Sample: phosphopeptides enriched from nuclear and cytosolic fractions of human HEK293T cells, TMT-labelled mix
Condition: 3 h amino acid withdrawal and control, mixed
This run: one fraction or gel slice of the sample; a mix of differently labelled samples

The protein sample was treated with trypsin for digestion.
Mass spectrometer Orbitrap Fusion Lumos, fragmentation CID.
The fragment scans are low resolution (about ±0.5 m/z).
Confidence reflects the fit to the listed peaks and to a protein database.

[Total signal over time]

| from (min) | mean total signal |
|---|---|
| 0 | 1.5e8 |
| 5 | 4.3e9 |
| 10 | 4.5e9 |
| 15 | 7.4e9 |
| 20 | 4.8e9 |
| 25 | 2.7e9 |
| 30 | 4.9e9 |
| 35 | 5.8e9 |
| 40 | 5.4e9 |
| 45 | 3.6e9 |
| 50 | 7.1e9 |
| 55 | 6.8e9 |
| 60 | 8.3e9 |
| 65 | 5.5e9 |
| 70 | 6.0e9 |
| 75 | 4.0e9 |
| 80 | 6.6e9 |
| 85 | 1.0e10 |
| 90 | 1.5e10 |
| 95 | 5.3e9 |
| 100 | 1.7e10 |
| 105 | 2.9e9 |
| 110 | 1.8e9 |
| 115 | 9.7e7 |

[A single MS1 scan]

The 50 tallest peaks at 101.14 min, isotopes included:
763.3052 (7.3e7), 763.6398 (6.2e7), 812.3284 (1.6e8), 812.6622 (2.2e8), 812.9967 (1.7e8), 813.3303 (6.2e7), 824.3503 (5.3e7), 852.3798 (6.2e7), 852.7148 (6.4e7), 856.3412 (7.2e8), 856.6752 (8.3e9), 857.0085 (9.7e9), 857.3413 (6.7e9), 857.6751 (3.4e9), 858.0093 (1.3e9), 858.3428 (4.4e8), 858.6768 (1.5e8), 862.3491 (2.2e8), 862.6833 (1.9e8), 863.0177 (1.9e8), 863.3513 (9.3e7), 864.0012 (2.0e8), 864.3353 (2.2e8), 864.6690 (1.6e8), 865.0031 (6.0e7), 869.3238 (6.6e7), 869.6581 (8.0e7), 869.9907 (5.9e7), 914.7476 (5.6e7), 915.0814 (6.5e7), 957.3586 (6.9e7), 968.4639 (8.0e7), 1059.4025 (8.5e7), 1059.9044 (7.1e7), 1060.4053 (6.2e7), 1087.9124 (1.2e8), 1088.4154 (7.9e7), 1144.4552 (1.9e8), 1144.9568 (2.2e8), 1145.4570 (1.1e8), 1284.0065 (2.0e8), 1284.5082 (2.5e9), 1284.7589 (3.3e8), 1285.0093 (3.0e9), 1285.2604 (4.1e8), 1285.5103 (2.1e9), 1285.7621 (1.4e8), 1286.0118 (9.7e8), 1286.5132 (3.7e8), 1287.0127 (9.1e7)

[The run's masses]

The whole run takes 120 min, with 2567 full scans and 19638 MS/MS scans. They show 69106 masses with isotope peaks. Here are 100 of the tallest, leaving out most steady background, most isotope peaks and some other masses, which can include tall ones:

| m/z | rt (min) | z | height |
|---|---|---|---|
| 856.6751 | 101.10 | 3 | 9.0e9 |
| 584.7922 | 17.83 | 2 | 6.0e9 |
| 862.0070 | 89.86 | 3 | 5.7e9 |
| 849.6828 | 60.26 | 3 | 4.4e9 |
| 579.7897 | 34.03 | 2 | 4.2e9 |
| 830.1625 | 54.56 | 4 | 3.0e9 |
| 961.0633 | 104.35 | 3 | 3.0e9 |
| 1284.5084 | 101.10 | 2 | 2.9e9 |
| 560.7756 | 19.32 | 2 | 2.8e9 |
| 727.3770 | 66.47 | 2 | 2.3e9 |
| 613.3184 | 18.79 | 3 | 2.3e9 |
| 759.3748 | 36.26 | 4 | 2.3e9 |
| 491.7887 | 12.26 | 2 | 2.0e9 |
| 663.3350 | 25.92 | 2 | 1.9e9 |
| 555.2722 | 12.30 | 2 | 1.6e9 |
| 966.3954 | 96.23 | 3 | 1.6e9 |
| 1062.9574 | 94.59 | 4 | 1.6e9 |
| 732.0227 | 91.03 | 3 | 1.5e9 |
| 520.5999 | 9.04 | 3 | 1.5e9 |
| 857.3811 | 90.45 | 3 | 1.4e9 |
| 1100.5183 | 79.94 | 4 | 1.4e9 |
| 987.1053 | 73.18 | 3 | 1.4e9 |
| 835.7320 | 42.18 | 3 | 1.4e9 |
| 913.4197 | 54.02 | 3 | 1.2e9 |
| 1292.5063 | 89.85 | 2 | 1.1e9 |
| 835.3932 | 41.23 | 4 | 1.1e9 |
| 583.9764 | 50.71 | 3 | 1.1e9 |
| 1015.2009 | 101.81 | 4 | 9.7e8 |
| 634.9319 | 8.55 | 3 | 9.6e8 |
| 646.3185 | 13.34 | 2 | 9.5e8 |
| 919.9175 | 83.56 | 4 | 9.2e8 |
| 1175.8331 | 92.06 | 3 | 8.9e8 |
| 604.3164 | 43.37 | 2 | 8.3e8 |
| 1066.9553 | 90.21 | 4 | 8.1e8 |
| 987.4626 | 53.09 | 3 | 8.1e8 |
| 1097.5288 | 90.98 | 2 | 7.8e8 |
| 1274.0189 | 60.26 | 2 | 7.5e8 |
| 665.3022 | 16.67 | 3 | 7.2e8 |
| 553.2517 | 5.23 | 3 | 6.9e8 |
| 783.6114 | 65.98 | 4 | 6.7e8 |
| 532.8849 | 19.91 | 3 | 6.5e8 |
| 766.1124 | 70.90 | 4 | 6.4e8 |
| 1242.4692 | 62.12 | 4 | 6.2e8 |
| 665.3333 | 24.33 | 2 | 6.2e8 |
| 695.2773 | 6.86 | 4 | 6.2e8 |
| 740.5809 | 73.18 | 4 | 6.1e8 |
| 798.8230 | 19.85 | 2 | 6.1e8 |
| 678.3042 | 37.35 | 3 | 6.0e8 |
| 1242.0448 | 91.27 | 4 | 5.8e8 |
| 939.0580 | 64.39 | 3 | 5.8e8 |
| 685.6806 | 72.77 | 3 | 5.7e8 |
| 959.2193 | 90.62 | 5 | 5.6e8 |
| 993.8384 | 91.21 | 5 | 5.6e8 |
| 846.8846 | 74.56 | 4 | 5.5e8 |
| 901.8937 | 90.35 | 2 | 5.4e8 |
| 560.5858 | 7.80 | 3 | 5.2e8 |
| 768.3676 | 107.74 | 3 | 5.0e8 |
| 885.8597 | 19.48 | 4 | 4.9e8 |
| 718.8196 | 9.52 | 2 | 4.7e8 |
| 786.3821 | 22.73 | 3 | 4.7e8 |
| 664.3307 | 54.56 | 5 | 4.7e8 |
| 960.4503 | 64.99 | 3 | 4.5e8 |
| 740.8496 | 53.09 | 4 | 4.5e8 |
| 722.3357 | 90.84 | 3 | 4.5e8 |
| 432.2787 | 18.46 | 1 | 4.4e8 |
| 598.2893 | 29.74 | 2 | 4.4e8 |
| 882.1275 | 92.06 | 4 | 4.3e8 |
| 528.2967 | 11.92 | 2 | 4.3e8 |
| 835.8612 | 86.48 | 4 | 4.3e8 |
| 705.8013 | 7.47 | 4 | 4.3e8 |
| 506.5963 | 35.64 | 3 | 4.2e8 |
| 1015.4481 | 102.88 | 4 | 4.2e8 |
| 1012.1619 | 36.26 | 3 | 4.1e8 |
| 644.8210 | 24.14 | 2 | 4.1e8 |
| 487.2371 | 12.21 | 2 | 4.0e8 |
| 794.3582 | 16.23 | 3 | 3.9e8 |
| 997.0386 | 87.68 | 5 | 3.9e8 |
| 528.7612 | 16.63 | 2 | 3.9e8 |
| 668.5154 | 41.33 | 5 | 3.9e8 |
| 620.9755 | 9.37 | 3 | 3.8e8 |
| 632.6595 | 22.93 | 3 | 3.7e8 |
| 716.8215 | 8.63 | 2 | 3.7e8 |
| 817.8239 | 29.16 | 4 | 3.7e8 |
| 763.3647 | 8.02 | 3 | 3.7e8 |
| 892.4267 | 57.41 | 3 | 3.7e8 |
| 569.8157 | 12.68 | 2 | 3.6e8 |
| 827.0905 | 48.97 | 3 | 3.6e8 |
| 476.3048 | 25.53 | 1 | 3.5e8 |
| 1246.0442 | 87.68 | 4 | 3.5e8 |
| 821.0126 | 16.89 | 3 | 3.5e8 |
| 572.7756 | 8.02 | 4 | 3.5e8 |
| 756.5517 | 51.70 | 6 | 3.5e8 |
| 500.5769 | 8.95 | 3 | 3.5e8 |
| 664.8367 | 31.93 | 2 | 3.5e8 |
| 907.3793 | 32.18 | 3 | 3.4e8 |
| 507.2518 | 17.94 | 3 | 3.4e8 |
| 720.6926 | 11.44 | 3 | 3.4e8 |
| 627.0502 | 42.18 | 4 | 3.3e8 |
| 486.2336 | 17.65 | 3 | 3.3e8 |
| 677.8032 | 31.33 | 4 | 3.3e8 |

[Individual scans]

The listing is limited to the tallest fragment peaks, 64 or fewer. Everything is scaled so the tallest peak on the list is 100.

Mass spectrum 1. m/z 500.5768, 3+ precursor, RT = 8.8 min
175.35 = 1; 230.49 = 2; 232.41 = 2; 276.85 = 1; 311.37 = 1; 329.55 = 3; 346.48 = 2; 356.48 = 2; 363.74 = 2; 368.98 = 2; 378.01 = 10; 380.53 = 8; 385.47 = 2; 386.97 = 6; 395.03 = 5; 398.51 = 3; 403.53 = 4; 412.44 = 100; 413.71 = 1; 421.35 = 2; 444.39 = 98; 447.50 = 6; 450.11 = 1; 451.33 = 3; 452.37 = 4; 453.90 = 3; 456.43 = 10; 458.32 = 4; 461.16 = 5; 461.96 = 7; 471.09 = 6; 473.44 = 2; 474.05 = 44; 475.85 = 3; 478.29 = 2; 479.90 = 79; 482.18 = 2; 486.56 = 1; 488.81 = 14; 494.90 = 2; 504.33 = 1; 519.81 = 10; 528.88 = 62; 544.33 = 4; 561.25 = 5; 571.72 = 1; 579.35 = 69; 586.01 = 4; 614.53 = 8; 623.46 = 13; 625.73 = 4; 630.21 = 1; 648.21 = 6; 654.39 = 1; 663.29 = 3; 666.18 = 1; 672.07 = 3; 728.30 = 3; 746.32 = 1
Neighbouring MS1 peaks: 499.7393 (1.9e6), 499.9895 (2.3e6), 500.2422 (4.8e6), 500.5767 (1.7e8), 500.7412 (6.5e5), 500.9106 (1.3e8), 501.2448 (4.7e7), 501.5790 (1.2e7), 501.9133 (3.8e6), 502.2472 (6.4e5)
Rank 1: [TMT6plex]-VDGPRS[Phospho]PSYGR (0.99)
Fragment ions: b5^2 = 378.01; b6-H3PO4^2 = 412.44; b2 = 444.39; y8-H3PO4^2 = 451.33; y9-H3PO4^2 = 479.90; y9-H2O^2 = 519.81; y9^2 = 528.88; y5 = 579.35; b9-H3PO4^2 = 586.01; b10-H3PO4^2 = 614.53

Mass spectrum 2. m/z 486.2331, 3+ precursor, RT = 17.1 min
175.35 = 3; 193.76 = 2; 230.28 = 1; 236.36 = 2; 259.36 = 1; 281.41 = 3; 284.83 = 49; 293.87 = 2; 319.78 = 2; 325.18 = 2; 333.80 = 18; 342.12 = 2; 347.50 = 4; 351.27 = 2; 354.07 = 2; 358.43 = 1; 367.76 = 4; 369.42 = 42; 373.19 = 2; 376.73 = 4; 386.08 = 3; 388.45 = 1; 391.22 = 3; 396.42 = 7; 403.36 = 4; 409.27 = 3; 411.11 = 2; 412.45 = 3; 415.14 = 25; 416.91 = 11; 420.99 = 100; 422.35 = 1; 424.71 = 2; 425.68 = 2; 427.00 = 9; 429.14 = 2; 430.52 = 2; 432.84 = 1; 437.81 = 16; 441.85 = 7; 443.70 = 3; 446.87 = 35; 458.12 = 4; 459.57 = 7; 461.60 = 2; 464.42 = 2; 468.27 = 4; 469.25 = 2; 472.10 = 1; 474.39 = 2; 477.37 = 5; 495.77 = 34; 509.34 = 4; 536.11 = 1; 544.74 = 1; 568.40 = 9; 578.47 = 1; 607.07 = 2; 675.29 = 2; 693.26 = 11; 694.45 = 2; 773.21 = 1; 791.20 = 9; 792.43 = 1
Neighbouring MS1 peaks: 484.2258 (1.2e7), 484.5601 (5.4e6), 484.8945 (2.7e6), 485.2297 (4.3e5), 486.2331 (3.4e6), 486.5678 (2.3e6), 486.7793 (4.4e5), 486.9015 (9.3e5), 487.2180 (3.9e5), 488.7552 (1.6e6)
Rank 1: [TMT6plex]-RLS[Phospho]PSAS[Phospho]PPR (0.99)
Fragment ions: b3-H3PO4^2 = 284.83; y3-H2O = 351.27; y3 = 369.42; b5-H3PO4^2 = 376.73; y7^2 = 396.42; b6-H3PO4^2 = 412.45; b5-H2O^2 = 416.91; b5^2 = 425.68; b7-H3PO4^2 = 495.77; y5-H3PO4 = 509.34; b3-H3PO4 = 568.40; y7-H3PO4 = 693.26; y7 = 791.20

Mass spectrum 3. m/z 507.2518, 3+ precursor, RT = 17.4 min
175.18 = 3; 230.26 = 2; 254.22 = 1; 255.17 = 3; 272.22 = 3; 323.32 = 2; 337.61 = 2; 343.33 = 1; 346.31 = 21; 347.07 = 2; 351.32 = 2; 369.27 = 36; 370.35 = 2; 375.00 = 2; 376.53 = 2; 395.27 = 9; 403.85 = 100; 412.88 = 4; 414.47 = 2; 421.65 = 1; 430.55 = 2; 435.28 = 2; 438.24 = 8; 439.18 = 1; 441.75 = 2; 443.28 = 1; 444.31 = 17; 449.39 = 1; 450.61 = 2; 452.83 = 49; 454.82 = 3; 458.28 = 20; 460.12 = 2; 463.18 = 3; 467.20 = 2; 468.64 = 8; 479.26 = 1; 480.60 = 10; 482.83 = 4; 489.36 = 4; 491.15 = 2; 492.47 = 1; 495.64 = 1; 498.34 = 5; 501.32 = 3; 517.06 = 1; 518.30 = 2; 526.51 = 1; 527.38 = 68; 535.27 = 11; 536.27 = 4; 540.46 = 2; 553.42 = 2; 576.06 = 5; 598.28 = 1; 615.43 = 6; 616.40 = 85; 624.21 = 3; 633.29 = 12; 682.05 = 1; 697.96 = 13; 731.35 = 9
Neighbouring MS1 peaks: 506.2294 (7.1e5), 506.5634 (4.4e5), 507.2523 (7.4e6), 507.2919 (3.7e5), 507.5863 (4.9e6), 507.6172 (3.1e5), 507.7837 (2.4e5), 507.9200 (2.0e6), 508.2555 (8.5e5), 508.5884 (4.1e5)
Rank 1: [TMT6plex]-LASDDRPS[Phospho]PPR (0.99)
Fragment ions: y1 = 175.18; y2-NH3 = 255.17; y2 = 272.22; y6-H3PO4^2 = 346.31; y3-H2O = 351.32; y3 = 369.27; y3+i = 370.35; y6^2 = 395.27; y7-H3PO4^2 = 403.85; b6-H2O^2 = 435.28; y4-H3PO4 = 438.24; y4-H3PO4+i = 439.18; b6^2 = 444.31; y7^2 = 452.83; y4-H2O = 518.30; b8-H3PO4^2 = 527.38; y5-H3PO4 = 535.27; b9-H3PO4^2 = 576.06; b4 = 616.40; y5 = 633.29; b5 = 731.35

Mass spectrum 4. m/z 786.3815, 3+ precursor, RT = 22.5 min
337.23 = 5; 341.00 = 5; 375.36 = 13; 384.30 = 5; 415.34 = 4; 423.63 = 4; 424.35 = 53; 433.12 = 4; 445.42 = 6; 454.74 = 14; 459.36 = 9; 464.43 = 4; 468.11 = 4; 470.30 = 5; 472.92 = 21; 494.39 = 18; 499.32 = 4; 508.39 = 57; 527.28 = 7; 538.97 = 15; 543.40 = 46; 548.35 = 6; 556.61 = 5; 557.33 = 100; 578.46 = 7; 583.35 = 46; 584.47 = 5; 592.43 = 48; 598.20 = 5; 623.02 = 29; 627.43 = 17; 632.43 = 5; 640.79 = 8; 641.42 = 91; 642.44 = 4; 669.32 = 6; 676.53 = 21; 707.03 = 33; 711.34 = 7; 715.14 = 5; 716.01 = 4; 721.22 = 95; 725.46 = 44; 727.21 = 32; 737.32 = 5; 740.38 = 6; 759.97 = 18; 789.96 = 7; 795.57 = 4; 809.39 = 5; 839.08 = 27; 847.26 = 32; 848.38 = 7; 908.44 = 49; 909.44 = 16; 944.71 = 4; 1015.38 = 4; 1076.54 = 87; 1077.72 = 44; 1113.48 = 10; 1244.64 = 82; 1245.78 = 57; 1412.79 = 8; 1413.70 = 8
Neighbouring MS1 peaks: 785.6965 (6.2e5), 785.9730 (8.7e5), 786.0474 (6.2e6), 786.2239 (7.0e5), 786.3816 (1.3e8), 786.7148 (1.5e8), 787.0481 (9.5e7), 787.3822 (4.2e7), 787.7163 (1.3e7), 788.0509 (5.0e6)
Rank 1: [TMT6plex]-QRS[Phospho]PS[Phospho]PAPAPAPAAAAGPPTR (0.99)
Fragment ions: b5-H3PO4^2 = 424.35; y10^2 = 454.74; y4 = 470.30; b6-H3PO4^2 = 472.92; b7-H3PO4^2 = 508.39; y5 = 527.28; y12^2 = 538.97; b8-H3PO4^2 = 556.61; b7^2 = 557.33; b3-H3PO4 = 583.35; b3-H3PO4+i = 584.47; b9-H3PO4^2 = 592.43; y6 = 598.20; y14^2 = 623.02; b10-H3PO4^2 = 640.79; y7 = 669.32; b11-H3PO4^2 = 676.53; y16^2 = 707.03; b11^2 = 725.46; y8 = 740.38; y18-H3PO4^2 = 789.96; b13^2 = 809.39; y18^2 = 839.08; b5-H3PO4 = 847.26; b5-H3PO4+i = 848.38; y10 = 908.44; y10+i = 909.44; b7-H3PO4 = 1015.38; y12 = 1076.54; y12+i = 1077.72; b7 = 1113.48; y14 = 1244.64; y14+i = 1245.78; y16 = 1412.79; y16+i = 1413.70

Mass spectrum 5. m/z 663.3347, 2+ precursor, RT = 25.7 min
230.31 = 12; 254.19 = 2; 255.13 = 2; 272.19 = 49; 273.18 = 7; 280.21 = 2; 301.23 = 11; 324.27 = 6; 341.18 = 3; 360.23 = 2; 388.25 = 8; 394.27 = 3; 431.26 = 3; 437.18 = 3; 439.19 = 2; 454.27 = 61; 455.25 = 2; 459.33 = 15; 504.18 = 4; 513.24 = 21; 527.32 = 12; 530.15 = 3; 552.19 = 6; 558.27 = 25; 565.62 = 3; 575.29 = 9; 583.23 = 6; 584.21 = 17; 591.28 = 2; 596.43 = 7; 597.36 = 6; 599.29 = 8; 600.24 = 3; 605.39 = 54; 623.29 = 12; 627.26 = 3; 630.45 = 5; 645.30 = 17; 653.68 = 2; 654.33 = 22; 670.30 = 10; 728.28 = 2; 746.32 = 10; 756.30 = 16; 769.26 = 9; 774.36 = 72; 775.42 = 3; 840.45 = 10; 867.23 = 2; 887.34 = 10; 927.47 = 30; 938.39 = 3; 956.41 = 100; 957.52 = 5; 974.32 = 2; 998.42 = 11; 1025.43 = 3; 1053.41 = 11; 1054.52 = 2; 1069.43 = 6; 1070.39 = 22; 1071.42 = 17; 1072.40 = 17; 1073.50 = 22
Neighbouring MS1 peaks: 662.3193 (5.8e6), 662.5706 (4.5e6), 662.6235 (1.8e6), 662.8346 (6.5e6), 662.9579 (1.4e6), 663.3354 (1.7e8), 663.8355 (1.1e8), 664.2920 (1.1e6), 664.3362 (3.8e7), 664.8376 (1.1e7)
Rank 1: [TMT6plex]-ASAVSELS[Phospho]PR (0.99)
Fragment ions: y2-H2O = 254.19; y2-NH3 = 255.13; y2 = 272.19; b1 = 301.23; y3-H3PO4 = 341.18; a2 = 360.23; b2 = 388.25; a3 = 431.26; y3 = 439.19; y4-H3PO4 = 454.27; y4-H3PO4+i = 455.25; b3 = 459.33; y9-H2O^2 = 504.18; y9^2 = 513.24; y4 = 552.19; b4 = 558.27; y5-H3PO4 = 583.23; b5-H2O = 627.26; b5 = 645.30; parent-H2O^2 = 654.33; y6-H3PO4 = 670.30; b6-H2O = 756.30; y7-H3PO4 = 769.26; b6 = 774.36; b6+i = 775.42; y8-H3PO4 = 840.45; b7 = 887.34; y9-H3PO4 = 927.47; y8 = 938.39; b8-H3PO4 = 956.41; b8-H3PO4+i = 957.52; y9 = 1025.43; b9-H3PO4 = 1053.41; b8 = 1054.52

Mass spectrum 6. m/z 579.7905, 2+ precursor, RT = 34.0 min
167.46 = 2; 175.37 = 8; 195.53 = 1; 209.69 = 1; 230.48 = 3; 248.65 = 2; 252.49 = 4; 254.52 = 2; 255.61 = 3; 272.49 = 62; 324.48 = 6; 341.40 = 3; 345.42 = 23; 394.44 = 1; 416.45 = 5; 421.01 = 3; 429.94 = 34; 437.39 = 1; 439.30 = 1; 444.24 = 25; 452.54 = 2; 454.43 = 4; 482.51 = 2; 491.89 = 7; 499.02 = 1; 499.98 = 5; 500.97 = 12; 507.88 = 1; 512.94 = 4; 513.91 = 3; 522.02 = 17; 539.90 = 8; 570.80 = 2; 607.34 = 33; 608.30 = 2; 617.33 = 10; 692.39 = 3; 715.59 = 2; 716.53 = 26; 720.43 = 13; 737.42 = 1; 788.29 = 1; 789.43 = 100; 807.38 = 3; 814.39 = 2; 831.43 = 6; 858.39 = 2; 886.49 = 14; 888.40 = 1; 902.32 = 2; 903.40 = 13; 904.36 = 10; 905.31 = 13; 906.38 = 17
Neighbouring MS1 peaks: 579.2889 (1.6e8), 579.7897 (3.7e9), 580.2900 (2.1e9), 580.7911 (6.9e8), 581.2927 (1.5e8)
Rank 1: [TMT6plex]-DVYLS[Phospho]PR (0.99)
Fragment ions: y1 = 175.37; y2 = 272.49; y3-H3PO4 = 341.40; b1 = 345.42; a2 = 416.45; b2 = 444.24; y4-H3PO4 = 454.43; b3 = 607.34; b3+i = 608.30; y5-H3PO4 = 617.33; y6-H3PO4 = 716.53; b4 = 720.43; b5-H3PO4 = 789.43; y6 = 814.39; b6-H3PO4 = 886.49

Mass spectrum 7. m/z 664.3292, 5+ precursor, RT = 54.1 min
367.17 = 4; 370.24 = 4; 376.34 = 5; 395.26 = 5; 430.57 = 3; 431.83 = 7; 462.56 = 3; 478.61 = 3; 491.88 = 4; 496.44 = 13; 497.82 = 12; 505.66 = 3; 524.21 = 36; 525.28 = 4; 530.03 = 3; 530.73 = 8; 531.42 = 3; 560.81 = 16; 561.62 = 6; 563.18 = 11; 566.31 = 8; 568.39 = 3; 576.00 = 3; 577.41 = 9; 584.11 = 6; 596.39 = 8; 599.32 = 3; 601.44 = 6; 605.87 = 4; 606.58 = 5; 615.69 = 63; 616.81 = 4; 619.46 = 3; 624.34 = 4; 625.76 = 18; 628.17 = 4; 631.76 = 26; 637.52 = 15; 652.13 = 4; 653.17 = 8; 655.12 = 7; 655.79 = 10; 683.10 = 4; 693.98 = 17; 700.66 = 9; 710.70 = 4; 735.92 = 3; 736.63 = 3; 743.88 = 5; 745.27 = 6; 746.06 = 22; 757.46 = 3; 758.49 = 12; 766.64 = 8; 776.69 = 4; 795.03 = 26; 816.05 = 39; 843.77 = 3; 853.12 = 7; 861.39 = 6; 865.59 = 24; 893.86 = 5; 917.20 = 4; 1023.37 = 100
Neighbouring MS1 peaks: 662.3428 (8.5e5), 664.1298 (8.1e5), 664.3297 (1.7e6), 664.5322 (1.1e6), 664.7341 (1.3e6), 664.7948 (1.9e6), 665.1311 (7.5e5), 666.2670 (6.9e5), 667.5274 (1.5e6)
Rank 1: [TMT6plex]-ESEDK[TMT6plex]PEIEDVGS[Phospho]DEEEEK[TMT6plex]K[TMT6plex] (0.99)
Fragment ions: y1 = 376.34; y4^2 = 496.44; b5^2 = 524.21; y5^2 = 560.81; b7^2 = 637.52; b8^2 = 693.98; y9-H3PO4^2 = 746.06; b9^2 = 758.49; y9^2 = 795.03; b10^2 = 816.05; b11^2 = 865.59; y13^2 = 1023.37

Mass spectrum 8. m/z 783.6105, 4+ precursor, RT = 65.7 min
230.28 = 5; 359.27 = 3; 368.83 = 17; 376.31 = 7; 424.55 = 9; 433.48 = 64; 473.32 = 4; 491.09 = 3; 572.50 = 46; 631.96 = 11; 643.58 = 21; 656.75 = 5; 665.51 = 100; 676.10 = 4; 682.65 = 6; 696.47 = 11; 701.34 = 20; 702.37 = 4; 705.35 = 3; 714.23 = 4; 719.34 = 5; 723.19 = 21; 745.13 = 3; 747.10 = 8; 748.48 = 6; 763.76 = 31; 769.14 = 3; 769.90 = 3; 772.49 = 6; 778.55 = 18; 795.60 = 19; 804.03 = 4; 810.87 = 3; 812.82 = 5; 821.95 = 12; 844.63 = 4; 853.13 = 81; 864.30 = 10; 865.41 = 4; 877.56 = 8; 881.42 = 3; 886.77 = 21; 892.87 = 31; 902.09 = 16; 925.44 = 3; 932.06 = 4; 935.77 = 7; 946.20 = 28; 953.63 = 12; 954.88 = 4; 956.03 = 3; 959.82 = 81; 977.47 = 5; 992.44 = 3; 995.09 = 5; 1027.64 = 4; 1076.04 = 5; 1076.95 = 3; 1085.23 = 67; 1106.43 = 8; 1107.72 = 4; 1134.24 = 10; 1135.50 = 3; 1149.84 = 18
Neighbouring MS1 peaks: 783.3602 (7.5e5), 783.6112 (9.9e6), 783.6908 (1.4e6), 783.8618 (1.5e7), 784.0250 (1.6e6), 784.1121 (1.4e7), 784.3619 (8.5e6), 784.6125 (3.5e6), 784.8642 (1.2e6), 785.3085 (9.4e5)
Rank 1: [TMT6plex]-ENVEYIEREES[Phospho]DGEYDEFGRK[TMT6plex] (0.99)
Fragment ions: y4^2 = 368.83; y1 = 376.31; y5^2 = 433.48; b2 = 473.32; b3 or y7^2 = 572.50; b8^2 = 631.96; y14-H3PO4^3 = 643.58; y9^2 = 665.51; b9^2 = 696.47; b4 = 701.34; b4+i = 702.37; y10^2 = 723.19; b11-H3PO4^2 = 795.60; y12-H3PO4^2 = 821.95; b11^2 = 844.63; b12-H3PO4^2 = 853.13; b5 = 864.30; b13-H3PO4^2 = 881.42; y13-H3PO4^2 or b20-H3PO4^3 = 886.77; b12^2 = 902.09; b14-H3PO4^2 = 946.20; b6 = 977.47; b14^2 = 995.09; b15-H3PO4^2 = 1027.64; b16-H3PO4^2 = 1085.23; b7 = 1106.43; b16^2 = 1134.24; b17-H3PO4^2 = 1149.84

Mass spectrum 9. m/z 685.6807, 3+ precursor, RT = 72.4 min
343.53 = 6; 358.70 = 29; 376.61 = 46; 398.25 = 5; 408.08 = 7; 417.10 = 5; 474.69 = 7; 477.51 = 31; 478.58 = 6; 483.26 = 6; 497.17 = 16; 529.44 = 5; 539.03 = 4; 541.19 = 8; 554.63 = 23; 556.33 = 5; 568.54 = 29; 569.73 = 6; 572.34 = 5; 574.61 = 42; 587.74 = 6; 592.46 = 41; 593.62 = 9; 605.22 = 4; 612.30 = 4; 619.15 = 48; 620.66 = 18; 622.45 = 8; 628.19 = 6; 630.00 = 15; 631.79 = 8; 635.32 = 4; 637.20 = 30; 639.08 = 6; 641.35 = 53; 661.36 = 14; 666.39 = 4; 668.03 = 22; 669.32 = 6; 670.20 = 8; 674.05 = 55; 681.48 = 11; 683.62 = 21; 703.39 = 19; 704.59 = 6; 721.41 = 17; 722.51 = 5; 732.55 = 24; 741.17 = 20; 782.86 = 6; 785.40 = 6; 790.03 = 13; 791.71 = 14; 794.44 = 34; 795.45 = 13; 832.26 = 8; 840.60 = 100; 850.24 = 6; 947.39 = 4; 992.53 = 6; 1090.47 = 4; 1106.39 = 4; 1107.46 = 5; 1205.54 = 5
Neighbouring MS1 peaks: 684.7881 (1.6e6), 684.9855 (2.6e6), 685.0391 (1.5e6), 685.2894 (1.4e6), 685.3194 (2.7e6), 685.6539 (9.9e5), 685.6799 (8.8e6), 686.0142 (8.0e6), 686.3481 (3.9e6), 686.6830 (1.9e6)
Rank 1: [TMT6plex]-QPLLLS[Phospho]EDEEDTK[TMT6plex] (0.99)
Fragment ions: y1 = 376.61; y2 = 477.51; y2+i = 478.58; b7-H3PO4^2 = 497.17; b8-H3PO4^2 = 554.63; b3 = 568.54; b3+i = 569.73; y3 = 592.46; y3+i = 593.62; b9-H3PO4^2 = 619.15; y9-H3PO4^2 = 639.08; b9^2 = 668.03; b4 = 681.48; b10-H3PO4^2 = 683.62; y4-H2O = 703.39; y4 = 721.41; y4+i = 722.51; b10^2 = 732.55; b11-H3PO4^2 = 741.17; b11^2 = 790.03; b12-H3PO4^2 = 791.71; b5 = 794.44; b5+i = 795.45; b12^2 = 840.60

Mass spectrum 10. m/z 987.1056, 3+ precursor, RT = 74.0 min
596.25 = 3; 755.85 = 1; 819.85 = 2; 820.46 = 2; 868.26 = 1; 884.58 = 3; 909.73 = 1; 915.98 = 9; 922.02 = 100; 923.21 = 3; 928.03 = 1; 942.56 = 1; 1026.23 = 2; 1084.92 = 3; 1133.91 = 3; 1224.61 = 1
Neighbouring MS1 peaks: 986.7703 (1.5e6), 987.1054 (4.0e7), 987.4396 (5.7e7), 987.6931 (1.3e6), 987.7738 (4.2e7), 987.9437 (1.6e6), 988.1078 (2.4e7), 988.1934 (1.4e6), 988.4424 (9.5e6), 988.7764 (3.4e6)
Rank 1: [TMT6plex]-GPPDFS[Phospho]S[Phospho]DEEREPTPVLGSGAAAAGR (0.55)
Fragment ions: b4 = 596.25; y18^2 = 884.58; y22-H3PO4^2 = 1133.91; y14 = 1224.61

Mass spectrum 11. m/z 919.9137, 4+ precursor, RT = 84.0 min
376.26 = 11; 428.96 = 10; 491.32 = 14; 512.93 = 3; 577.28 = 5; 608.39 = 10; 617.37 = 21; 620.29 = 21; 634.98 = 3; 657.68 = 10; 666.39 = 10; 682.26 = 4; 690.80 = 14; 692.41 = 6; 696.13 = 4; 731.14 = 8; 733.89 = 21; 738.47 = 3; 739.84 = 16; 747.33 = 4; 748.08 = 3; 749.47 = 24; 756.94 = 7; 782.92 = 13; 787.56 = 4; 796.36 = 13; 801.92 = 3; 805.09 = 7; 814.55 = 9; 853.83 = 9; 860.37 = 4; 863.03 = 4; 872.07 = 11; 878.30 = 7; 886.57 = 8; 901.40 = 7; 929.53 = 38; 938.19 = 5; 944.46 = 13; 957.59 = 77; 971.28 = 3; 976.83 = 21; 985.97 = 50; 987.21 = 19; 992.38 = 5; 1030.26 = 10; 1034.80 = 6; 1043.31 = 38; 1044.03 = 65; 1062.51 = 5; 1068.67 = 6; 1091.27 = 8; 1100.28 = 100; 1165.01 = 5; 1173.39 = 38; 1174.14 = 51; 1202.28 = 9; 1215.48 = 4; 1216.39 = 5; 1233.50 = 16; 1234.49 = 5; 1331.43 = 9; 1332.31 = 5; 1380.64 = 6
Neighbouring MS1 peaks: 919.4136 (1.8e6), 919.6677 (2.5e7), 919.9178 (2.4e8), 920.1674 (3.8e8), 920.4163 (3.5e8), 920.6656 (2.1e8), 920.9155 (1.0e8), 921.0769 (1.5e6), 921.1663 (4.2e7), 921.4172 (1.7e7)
Rank 1: [TMT6plex]-K[TMT6plex]PATPAEDDEDDDIDLFGS[Phospho]DNEEEDK[TMT6plex] (0.99)
Fragment ions: y1 = 376.26; b4^2 = 428.96; y2 = 491.32; b6^2 = 512.93; y9-H3PO4^2 = 617.37; y3 = 620.29; b8^2 = 634.98; b2-H2O or y9^2 = 666.39; y10-H3PO4^2 = 690.80; b9^2 = 692.41; b3-NH3 = 738.47; y10^2 = 739.84; y11-H3PO4^2 = 747.33; y4 = 749.47; b10^2 = 756.94; y11^2 = 796.36; y12-H3PO4^2 = 805.09; b11^2 = 814.55; y12^2 = 853.83; y5-H2O = 860.37; b12^2 = 872.07; y5 = 878.30; b13^2 = 929.53; b14^2 = 985.97; y6 = 992.38; b15^2 = 1043.31; b16^2 = 1100.28; b17^2 = 1173.39; b18^2 = 1202.28; y9-H3PO4 = 1233.50; y9-H3PO4+i = 1234.49; y9 = 1331.43; y9+i = 1332.31; y10-H3PO4 = 1380.64

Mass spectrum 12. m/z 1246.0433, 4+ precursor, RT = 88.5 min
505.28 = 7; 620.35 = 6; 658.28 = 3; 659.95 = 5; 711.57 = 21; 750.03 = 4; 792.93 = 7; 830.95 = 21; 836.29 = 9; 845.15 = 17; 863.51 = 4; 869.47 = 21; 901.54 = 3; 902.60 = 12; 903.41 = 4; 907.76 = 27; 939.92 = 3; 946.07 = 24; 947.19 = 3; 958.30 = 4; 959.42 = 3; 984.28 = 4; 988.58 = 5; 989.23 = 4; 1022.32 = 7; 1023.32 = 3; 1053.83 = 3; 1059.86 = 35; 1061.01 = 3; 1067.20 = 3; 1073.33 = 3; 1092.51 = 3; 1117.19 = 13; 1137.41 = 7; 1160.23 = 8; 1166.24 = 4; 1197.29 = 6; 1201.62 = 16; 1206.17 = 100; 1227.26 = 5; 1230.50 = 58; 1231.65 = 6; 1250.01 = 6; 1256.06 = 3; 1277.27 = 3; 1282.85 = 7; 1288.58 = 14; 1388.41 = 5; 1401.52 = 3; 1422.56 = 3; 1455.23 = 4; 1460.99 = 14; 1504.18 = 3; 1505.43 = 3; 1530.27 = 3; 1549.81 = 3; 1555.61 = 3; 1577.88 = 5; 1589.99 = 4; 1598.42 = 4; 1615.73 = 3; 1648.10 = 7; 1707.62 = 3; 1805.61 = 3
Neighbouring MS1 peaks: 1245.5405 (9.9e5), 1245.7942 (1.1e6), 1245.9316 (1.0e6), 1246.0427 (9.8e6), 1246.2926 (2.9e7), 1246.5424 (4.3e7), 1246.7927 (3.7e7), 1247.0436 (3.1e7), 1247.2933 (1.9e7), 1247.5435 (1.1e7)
Rank 1: [TMT6plex]-M[Oxidation]ESEGGADDS[Phospho]AEEGDLLDDDDNEDRGDDQLELIK[TMT6plex]DDEK[TMT6plex] (0.98)
Fragment ions: y2 = 505.28; y3 = 620.35; y7^2 = 659.95; b6 = 836.29; y10^2 = 845.15; y11^2 = 902.60; y19^3 = 907.76; y20^3 = 946.07; y13^2 = 988.58; b8 = 1022.32; b8+i = 1023.32; y23^3 = 1059.86; y5 = 1092.51; y25^3 = 1117.19; b9 = 1137.41; y26^3 = 1160.23; b15-H3PO4 = 1707.62; b15 = 1805.61

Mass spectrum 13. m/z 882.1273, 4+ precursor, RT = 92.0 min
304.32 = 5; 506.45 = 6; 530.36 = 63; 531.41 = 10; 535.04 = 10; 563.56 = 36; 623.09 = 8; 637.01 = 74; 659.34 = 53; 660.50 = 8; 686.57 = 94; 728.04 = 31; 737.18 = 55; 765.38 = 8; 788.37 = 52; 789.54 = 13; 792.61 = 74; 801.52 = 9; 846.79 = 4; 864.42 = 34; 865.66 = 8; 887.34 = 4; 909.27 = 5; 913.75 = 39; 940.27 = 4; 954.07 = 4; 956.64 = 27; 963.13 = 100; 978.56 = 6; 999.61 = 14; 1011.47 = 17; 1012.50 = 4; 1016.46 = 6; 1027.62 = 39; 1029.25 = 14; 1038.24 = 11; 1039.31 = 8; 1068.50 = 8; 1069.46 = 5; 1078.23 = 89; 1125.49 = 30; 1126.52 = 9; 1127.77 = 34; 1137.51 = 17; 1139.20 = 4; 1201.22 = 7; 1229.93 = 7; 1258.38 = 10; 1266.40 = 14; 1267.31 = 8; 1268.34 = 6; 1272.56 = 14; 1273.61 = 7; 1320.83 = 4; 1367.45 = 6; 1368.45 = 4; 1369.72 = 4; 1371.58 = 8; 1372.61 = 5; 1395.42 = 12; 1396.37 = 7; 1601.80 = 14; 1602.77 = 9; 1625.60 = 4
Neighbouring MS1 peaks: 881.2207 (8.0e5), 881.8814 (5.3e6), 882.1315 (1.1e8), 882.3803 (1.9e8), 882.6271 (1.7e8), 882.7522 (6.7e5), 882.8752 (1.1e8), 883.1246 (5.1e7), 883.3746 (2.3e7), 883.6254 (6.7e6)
Rank 1: [TMT6plex]-YQDEVFGGFVTEPQEES[Phospho]EEEVEEPEER (0.98)
Fragment ions: y4 = 530.36; y4+i = 531.41; b7^2 = 535.04; b9^2 = 637.01; y5 = 659.34; y5+i = 660.50; b10^2 = 686.57; b4 = 765.38; y6 = 788.37; y6+i = 789.54; y13-H3PO4^2 or b12^2 = 801.52; b5 = 864.42; y7 = 887.34; y15-H2O^2 = 954.07; y15^2 = 963.13; b6 = 1011.47; b6+i = 1012.50; y8 = 1016.46; y16^2 = 1027.62; y17-H3PO4^2 = 1029.25; b7 = 1068.50; b7+i = 1069.46; y17^2 = 1078.23; b8 = 1125.49; y18^2 = 1127.77; y19^2 = 1201.22; y21^2 = 1258.38; b9 = 1272.56; b9+i = 1273.61; b21-H3PO4^2 = 1320.83; b21^2 = 1369.72; b10 = 1371.58; b10+i = 1372.61; b12 = 1601.80; b12+i = 1602.77

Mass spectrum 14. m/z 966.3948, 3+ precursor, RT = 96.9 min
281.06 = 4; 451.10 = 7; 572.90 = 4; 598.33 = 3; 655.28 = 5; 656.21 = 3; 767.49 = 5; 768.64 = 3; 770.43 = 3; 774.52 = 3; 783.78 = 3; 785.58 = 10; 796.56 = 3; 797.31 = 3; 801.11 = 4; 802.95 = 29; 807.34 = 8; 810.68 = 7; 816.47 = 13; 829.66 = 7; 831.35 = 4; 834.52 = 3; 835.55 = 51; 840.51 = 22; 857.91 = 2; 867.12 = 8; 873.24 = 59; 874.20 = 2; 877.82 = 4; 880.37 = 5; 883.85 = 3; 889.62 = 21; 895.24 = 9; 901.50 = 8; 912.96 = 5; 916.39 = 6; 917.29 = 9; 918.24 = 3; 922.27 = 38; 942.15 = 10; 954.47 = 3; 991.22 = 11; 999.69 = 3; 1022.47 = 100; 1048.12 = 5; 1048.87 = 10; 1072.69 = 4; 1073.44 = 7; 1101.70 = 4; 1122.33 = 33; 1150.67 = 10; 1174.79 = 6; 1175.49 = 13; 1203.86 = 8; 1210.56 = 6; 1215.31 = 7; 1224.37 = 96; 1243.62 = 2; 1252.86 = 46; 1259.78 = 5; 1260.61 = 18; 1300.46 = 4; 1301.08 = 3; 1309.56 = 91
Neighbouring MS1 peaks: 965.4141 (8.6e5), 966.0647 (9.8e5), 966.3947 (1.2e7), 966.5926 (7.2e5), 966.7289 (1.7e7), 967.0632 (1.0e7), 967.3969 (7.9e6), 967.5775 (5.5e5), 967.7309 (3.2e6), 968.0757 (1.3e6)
Rank 1: [TMT6plex]-VEAK[TMT6plex]EES[Phospho]EES[Phospho]DEDM[Oxidation]GFGLFD (0.99)
Fragment ions: y2 = 281.06; y4 = 451.10; y5 = 598.33; y6 = 655.28; b9^2 = 785.58; y8 = 917.29; y8+i = 918.24; b12-H3PO4^2 = 942.15; b12^2 = 991.22; b13-H3PO4^2 = 999.69; b13^2 = 1048.87; b15-H3PO4^2 = 1101.70; b14^2 = 1122.33; b15^2 = 1150.67; b16-H3PO4^2 = 1175.49; b16^2 = 1224.37; b17^2 = 1252.86

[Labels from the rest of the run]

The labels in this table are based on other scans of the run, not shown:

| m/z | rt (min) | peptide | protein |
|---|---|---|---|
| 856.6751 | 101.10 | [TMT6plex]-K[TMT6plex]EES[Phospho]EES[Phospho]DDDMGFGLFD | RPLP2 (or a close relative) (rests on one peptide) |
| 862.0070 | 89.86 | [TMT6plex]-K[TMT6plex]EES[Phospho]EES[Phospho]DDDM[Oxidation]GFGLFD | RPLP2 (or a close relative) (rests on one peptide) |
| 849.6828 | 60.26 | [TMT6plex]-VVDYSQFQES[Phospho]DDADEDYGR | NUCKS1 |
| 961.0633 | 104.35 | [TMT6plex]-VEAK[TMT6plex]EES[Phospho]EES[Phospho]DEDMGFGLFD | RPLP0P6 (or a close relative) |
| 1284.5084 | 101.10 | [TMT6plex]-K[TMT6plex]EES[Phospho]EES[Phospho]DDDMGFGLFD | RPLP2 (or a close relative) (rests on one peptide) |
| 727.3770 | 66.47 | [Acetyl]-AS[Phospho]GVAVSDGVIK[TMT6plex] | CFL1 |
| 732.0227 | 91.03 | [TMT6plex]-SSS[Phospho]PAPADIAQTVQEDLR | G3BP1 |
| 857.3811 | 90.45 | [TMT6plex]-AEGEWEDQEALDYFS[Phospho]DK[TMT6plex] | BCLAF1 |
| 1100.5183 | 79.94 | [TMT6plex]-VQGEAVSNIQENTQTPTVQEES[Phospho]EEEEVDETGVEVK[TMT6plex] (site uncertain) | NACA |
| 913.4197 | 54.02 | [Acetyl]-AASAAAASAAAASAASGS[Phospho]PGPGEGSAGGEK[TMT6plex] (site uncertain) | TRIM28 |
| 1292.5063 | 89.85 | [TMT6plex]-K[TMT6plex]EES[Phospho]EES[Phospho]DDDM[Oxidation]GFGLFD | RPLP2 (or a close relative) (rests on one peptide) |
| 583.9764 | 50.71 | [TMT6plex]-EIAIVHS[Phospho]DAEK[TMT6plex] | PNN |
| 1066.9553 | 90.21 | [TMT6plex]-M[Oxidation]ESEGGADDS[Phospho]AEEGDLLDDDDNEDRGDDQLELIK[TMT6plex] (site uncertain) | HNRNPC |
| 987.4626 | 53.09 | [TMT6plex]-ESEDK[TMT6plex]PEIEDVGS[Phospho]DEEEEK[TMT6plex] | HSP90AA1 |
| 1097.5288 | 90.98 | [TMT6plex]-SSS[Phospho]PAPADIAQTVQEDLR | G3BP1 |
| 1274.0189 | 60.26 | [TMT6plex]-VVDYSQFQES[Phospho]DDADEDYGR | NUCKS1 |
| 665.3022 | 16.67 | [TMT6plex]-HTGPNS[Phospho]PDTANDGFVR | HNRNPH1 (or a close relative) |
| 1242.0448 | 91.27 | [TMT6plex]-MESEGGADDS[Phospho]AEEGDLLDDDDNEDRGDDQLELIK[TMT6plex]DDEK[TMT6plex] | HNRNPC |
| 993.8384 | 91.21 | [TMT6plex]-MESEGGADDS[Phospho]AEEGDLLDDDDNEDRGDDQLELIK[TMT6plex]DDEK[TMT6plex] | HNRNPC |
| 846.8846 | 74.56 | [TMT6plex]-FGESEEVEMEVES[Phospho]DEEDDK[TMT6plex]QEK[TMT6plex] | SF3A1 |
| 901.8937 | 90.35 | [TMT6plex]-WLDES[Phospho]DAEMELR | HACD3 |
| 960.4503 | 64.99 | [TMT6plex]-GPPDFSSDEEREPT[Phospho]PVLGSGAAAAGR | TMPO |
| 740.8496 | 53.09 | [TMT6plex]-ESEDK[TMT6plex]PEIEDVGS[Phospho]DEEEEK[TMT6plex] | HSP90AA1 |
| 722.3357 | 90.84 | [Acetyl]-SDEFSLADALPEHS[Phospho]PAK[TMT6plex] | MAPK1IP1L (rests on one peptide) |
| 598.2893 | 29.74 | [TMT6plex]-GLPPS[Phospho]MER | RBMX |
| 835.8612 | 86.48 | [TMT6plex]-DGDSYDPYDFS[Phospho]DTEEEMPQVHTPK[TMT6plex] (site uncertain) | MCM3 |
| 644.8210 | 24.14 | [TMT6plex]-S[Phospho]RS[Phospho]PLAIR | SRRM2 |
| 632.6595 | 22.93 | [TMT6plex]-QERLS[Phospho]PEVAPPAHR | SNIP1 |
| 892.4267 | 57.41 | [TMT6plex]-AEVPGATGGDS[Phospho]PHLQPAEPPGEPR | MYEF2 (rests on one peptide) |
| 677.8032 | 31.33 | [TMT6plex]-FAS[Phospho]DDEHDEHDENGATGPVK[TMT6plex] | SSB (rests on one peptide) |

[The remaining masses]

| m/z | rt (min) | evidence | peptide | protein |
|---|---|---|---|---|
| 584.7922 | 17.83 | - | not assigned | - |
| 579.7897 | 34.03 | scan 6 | [TMT6plex]-DVYLS[Phospho]PR | RBMX (or a close relative) |
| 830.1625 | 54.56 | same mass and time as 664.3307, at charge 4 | [TMT6plex]-ESEDK[TMT6plex]PEIEDVGS[Phospho]DEEEEK[TMT6plex]K[TMT6plex] | HSP90AA1 |
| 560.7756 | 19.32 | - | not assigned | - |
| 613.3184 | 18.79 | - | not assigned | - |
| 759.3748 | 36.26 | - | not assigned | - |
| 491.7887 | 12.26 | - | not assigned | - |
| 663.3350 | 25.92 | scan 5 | [TMT6plex]-ASAVSELS[Phospho]PR | THRAP3 |
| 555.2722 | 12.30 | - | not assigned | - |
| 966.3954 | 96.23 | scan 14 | [TMT6plex]-VEAK[TMT6plex]EES[Phospho]EES[Phospho]DEDM[Oxidation]GFGLFD | RPLP0P6 (or a close relative) |
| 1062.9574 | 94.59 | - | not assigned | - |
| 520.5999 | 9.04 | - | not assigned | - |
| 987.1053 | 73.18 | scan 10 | [TMT6plex]-GPPDFS[Phospho]S[Phospho]DEEREPTPVLGSGAAAAGR (uncertain) | TMPO, if the peptide is right |
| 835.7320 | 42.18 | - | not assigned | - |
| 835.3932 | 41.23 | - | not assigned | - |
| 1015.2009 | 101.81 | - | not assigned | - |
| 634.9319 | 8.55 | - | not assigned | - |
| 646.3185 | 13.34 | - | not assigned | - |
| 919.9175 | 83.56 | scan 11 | [TMT6plex]-K[TMT6plex]PATPAEDDEDDDIDLFGS[Phospho]DNEEEDK[TMT6plex] | EEF1D |
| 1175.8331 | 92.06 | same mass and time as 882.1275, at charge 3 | [TMT6plex]-YQDEVFGGFVTEPQEES[Phospho]EEEVEEPEER | G3BP1 |
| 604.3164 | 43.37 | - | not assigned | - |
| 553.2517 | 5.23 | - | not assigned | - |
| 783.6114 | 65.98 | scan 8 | [TMT6plex]-ENVEYIEREES[Phospho]DGEYDEFGRK[TMT6plex] | ZRANB2 |
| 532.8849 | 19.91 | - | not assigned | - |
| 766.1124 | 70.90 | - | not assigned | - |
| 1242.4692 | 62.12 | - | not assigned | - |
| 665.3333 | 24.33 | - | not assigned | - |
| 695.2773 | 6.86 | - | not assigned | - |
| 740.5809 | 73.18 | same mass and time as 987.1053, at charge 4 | [TMT6plex]-GPPDFS[Phospho]S[Phospho]DEEREPTPVLGSGAAAAGR (uncertain) | TMPO, if the peptide is right |
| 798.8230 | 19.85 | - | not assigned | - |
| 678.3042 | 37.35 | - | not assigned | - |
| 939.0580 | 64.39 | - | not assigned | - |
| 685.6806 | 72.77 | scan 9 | [TMT6plex]-QPLLLS[Phospho]EDEEDTK[TMT6plex] | EIF3CL (or a close relative) |
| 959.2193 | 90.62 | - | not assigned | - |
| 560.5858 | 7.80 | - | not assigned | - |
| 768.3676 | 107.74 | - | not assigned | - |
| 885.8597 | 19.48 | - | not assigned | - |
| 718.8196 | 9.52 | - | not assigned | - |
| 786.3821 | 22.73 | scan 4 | [TMT6plex]-QRS[Phospho]PS[Phospho]PAPAPAPAAAAGPPTR | SCAF1 |
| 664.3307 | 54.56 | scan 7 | [TMT6plex]-ESEDK[TMT6plex]PEIEDVGS[Phospho]DEEEEK[TMT6plex]K[TMT6plex] | HSP90AA1 |
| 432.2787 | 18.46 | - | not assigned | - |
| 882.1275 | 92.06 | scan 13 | [TMT6plex]-YQDEVFGGFVTEPQEES[Phospho]EEEVEEPEER | G3BP1 |
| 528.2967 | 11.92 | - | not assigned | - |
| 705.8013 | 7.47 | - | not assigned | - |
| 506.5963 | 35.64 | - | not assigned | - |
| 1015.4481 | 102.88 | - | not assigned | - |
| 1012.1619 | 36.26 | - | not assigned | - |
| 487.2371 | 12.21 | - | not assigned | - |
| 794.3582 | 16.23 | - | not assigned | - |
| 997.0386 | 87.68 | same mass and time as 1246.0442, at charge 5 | [TMT6plex]-M[Oxidation]ESEGGADDS[Phospho]AEEGDLLDDDDNEDRGDDQLELIK[TMT6plex]DDEK[TMT6plex] | HNRNPC |
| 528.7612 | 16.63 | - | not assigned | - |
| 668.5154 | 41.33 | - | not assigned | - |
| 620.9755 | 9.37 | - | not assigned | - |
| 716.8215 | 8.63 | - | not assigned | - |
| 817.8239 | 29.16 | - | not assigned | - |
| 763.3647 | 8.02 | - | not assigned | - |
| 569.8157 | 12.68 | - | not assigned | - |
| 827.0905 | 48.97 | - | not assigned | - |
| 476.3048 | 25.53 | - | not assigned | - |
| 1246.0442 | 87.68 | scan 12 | [TMT6plex]-M[Oxidation]ESEGGADDS[Phospho]AEEGDLLDDDDNEDRGDDQLELIK[TMT6plex]DDEK[TMT6plex] | HNRNPC |
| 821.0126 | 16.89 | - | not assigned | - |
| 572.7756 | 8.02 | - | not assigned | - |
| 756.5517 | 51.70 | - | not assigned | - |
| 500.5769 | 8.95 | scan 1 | [TMT6plex]-VDGPRS[Phospho]PSYGR | SRSF1 |
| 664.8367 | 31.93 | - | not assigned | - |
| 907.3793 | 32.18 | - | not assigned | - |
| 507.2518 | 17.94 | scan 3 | [TMT6plex]-LASDDRPS[Phospho]PPR | RBM10 |
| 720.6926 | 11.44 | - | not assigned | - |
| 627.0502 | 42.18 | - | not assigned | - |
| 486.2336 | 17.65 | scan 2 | [TMT6plex]-RLS[Phospho]PSAS[Phospho]PPR | SRRM1 |

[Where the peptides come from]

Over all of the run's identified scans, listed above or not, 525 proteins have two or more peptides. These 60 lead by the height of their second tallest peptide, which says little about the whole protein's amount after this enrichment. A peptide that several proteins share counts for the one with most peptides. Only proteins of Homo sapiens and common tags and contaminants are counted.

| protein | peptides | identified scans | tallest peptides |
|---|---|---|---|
| Bcl-2-associated transcription factor 1 (BCLAF1, Q9NYF8) | 15 | 34 | 1.4e9 9.7e8 2.4e8 |
| Nuclear ubiquitous casein and cyclin-dependent kinase substrate 1 (NUCKS1, Q9H1E3) | 24 | 76 | 4.4e9 6.9e8 1.8e8 |
| Heterogeneous nuclear ribonucleoproteins C1/C2 (HNRNPC, P07910) | 10 | 29 | 8.1e8 5.8e8 1.0e7 |
| Heat shock protein HSP 90-alpha (HSP90AA1, P07900) | 6 | 15 | 8.1e8 4.7e8 8.6e7 |
| RNA-binding motif protein, X chromosome (RBMX, P38159) | 8 | 16 | 4.2e9 4.4e8 9.7e7 |
| Ras GTPase-activating protein-binding protein 1 (G3BP1, Q13283) | 2 | 12 | 1.5e9 4.3e8 |
| Serine/arginine repetitive matrix protein 2 (SRRM2, Q9UQ35) | 58 | 98 | 4.1e8 2.8e8 2.3e8 |
| Serine/arginine repetitive matrix protein 1 (SRRM1, Q8IYB3) | 25 | 46 | 3.3e8 2.8e8 2.7e8 |
| Zinc finger Ran-binding domain-containing protein 2 (ZRANB2, O95218) | 5 | 6 | 6.7e8 2.0e8 6.2e7 |
| Nucleolar RNA helicase 2 (DDX21, Q9NR30) | 9 | 18 | 2.6e8 1.7e8 4.0e7 |
| Cytoplasmic dynein 1 light intermediate chain 1 (DYNC1LI1, Q9Y6G9) | 3 | 5 | 1.6e8 1.6e8 3.1e7 |
| Serine/arginine-rich splicing factor 7 (SRSF7, Q16629) | 3 | 5 | 1.7e8 1.6e8 1.9e7 |
| DNA repair protein complementing XP-C cells (XPC, Q01831) | 5 | 10 | 2.8e8 1.4e8 1.0e7 |
| DNA topoisomerase 2-alpha (TOP2A, P11388) | 11 | 22 | 1.8e8 1.3e8 7.8e7 |
| DNA topoisomerase 2-beta (TOP2B, Q02880) | 8 | 36 | 1.8e8 1.2e8 1.1e8 |
| TP53-binding protein 1 (TP53BP1, Q12888) | 14 | 26 | 1.4e8 1.1e8 6.0e7 |
| Coiled-coil domain-containing protein 86 (CCDC86, Q9H6F5) | 6 | 17 | 1.6e8 1.1e8 8.8e7 |
| Splicing factor 3B subunit 2 (SF3B2, Q13435) | 3 | 8 | 1.4e8 1.1e8 7.0e6 |
| High mobility group protein HMGI-C (HMGA2, P52926) | 2 | 7 | 2.4e8 1.1e8 |
| Serine/arginine-rich splicing factor 6 (SRSF6, Q13247) | 2 | 3 | 2.0e8 1.1e8 |
| DNA replication licensing factor MCM2 (MCM2, P49736) | 8 | 24 | 1.8e8 9.8e7 7.7e7 |
| Zinc finger protein 768 (ZNF768, Q9H5H4) | 4 | 9 | 1.1e8 9.6e7 9.9e6 |
| Transformer-2 protein homolog alpha (TRA2A, Q13595) | 6 | 10 | 1.8e8 9.2e7 5.2e7 |
| Nuclear pore complex protein Nup98-Nup96 (NUP98, P52948) | 3 | 6 | 2.0e8 7.6e7 0 |
| Mediator of DNA damage checkpoint protein 1 (MDC1, Q14676) | 19 | 47 | 1.4e8 7.1e7 6.9e7 |
| Elongation factor 1-delta (EEF1D, P29692) | 5 | 11 | 9.2e8 6.9e7 3.5e7 |
| Eukaryotic translation initiation factor 3 subunit C-like protein (EIF3CL, B5ME19) (or a close relative) | 5 | 8 | 5.7e8 6.7e7 4.0e6 |
| Scaffold attachment factor B1 (SAFB, Q15424) | 6 | 14 | 7.3e7 6.4e7 1.3e7 |
| High mobility group protein HMG-I/HMG-Y (HMGA1, P17096) | 2 | 6 | 1.6e8 6.4e7 |
| Chromobox protein homolog 5 (CBX5, P45973) | 3 | 5 | 1.1e8 6.3e7 6.5e5 |
| Histone H1.2 (H1-2, P16403) | 2 | 3 | 1.2e8 6.3e7 |
| Serine/threonine-protein kinase PRP4 homolog (PRP4K, Q13523) | 7 | 8 | 1.6e8 6.2e7 1.1e7 |
| DNA replication licensing factor MCM3 (MCM3, P25205) | 4 | 21 | 4.3e8 6.1e7 7.4e6 |
| Splicing factor 3B subunit 1 (SF3B1, O75533) | 5 | 11 | 9.7e7 5.9e7 4.2e7 |
| ATP-binding cassette sub-family F member 1 (ABCF1, Q8NE71) | 6 | 10 | 6.0e7 5.9e7 3.5e7 |
| Symplekin (SYMPK, Q92797) | 2 | 5 | 7.7e7 5.9e7 |
| Calcium homeostasis endoplasmic reticulum protein (CHERP, Q8IWX8) | 3 | 3 | 3.2e8 5.6e7 0 |
| E3 ubiquitin-protein ligase TRIP12 (TRIP12, Q14669) | 6 | 8 | 5.7e7 5.5e7 4.2e7 |
| 28S rRNA (cytosine(4447)-C(5))-methyltransferase (NOP2, P46087) | 4 | 10 | 8.8e7 5.2e7 2.6e6 |
| RNA-binding protein 39 (RBM39, Q14498) | 2 | 2 | 2.2e8 5.2e7 |
| Splicing factor, arginine/serine-rich 19 (SCAF1, Q9H7N4) | 10 | 17 | 4.7e8 5.1e7 3.1e7 |
| Apoptotic chromatin condensation inducer in the nucleus (ACIN1, Q9UKV3) | 9 | 14 | 6.4e8 5.1e7 4.4e7 |
| Transcription intermediary factor 1-beta (TRIM28, Q13263) | 7 | 24 | 1.2e9 5.0e7 1.3e7 |
| RNA polymerase-associated protein CTR9 homolog (CTR9, Q6PD62) | 3 | 5 | 5.7e7 4.7e7 1.6e6 |
| Protein SCAF11 (SCAF11, Q99590) | 7 | 14 | 4.7e7 4.6e7 9.5e6 |
| Treacle protein (TCOF1, Q13428) | 5 | 10 | 5.7e7 4.6e7 1.0e7 |
| Protein SON (SON, P18583) | 9 | 16 | 5.4e7 4.4e7 3.0e7 |
| Proliferation marker protein Ki-67 (MKI67, P46013) | 16 | 25 | 5.3e7 4.3e7 4.0e7 |
| Prostaglandin E synthase 3 (PTGES3, Q15185) | 7 | 26 | 5.6e7 4.2e7 3.8e7 |
| U3 small nucleolar ribonucleoprotein protein MPP10 (MPHOSPH10, O00566) | 5 | 11 | 7.0e7 4.2e7 2.9e7 |
| ATP-dependent RNA helicase DDX42 (DDX42, Q86XP3) | 2 | 8 | 6.1e7 4.2e7 |
| Myristoylated alanine-rich C-kinase substrate (MARCKS, P29966) | 7 | 10 | 1.1e8 4.1e7 2.7e7 |
| ESF1 homolog (ESF1, Q9H501) | 3 | 10 | 4.9e7 4.1e7 2.7e7 |
| Eukaryotic translation initiation factor 5B (EIF5B, O60841) | 12 | 22 | 6.3e7 4.0e7 1.3e7 |
| Hepatoma-derived growth factor (HDGF, P51858) | 4 | 7 | 1.9e8 4.0e7 7.6e6 |
| Wings apart-like protein homolog (WAPL, Q7Z5K2) | 3 | 5 | 4.7e7 4.0e7 1.0e6 |
| Zinc finger C3HC-type protein 1 (ZC3HC1, Q86WB0) | 6 | 11 | 7.8e7 3.9e7 6.8e6 |
| Putative protein FAM10A4 (ST13P4, Q8IZP2) (or a close relative) | 2 | 5 | 7.4e7 3.9e7 |
| Heat shock protein HSP 90-beta (HSP90AB1, P08238) | 8 | 12 | 1.8e8 3.8e7 2.3e7 |
| Tyrosine-protein kinase BAZ1B (BAZ1B, Q9UIG0) | 6 | 9 | 7.0e7 3.6e7 9.8e6 |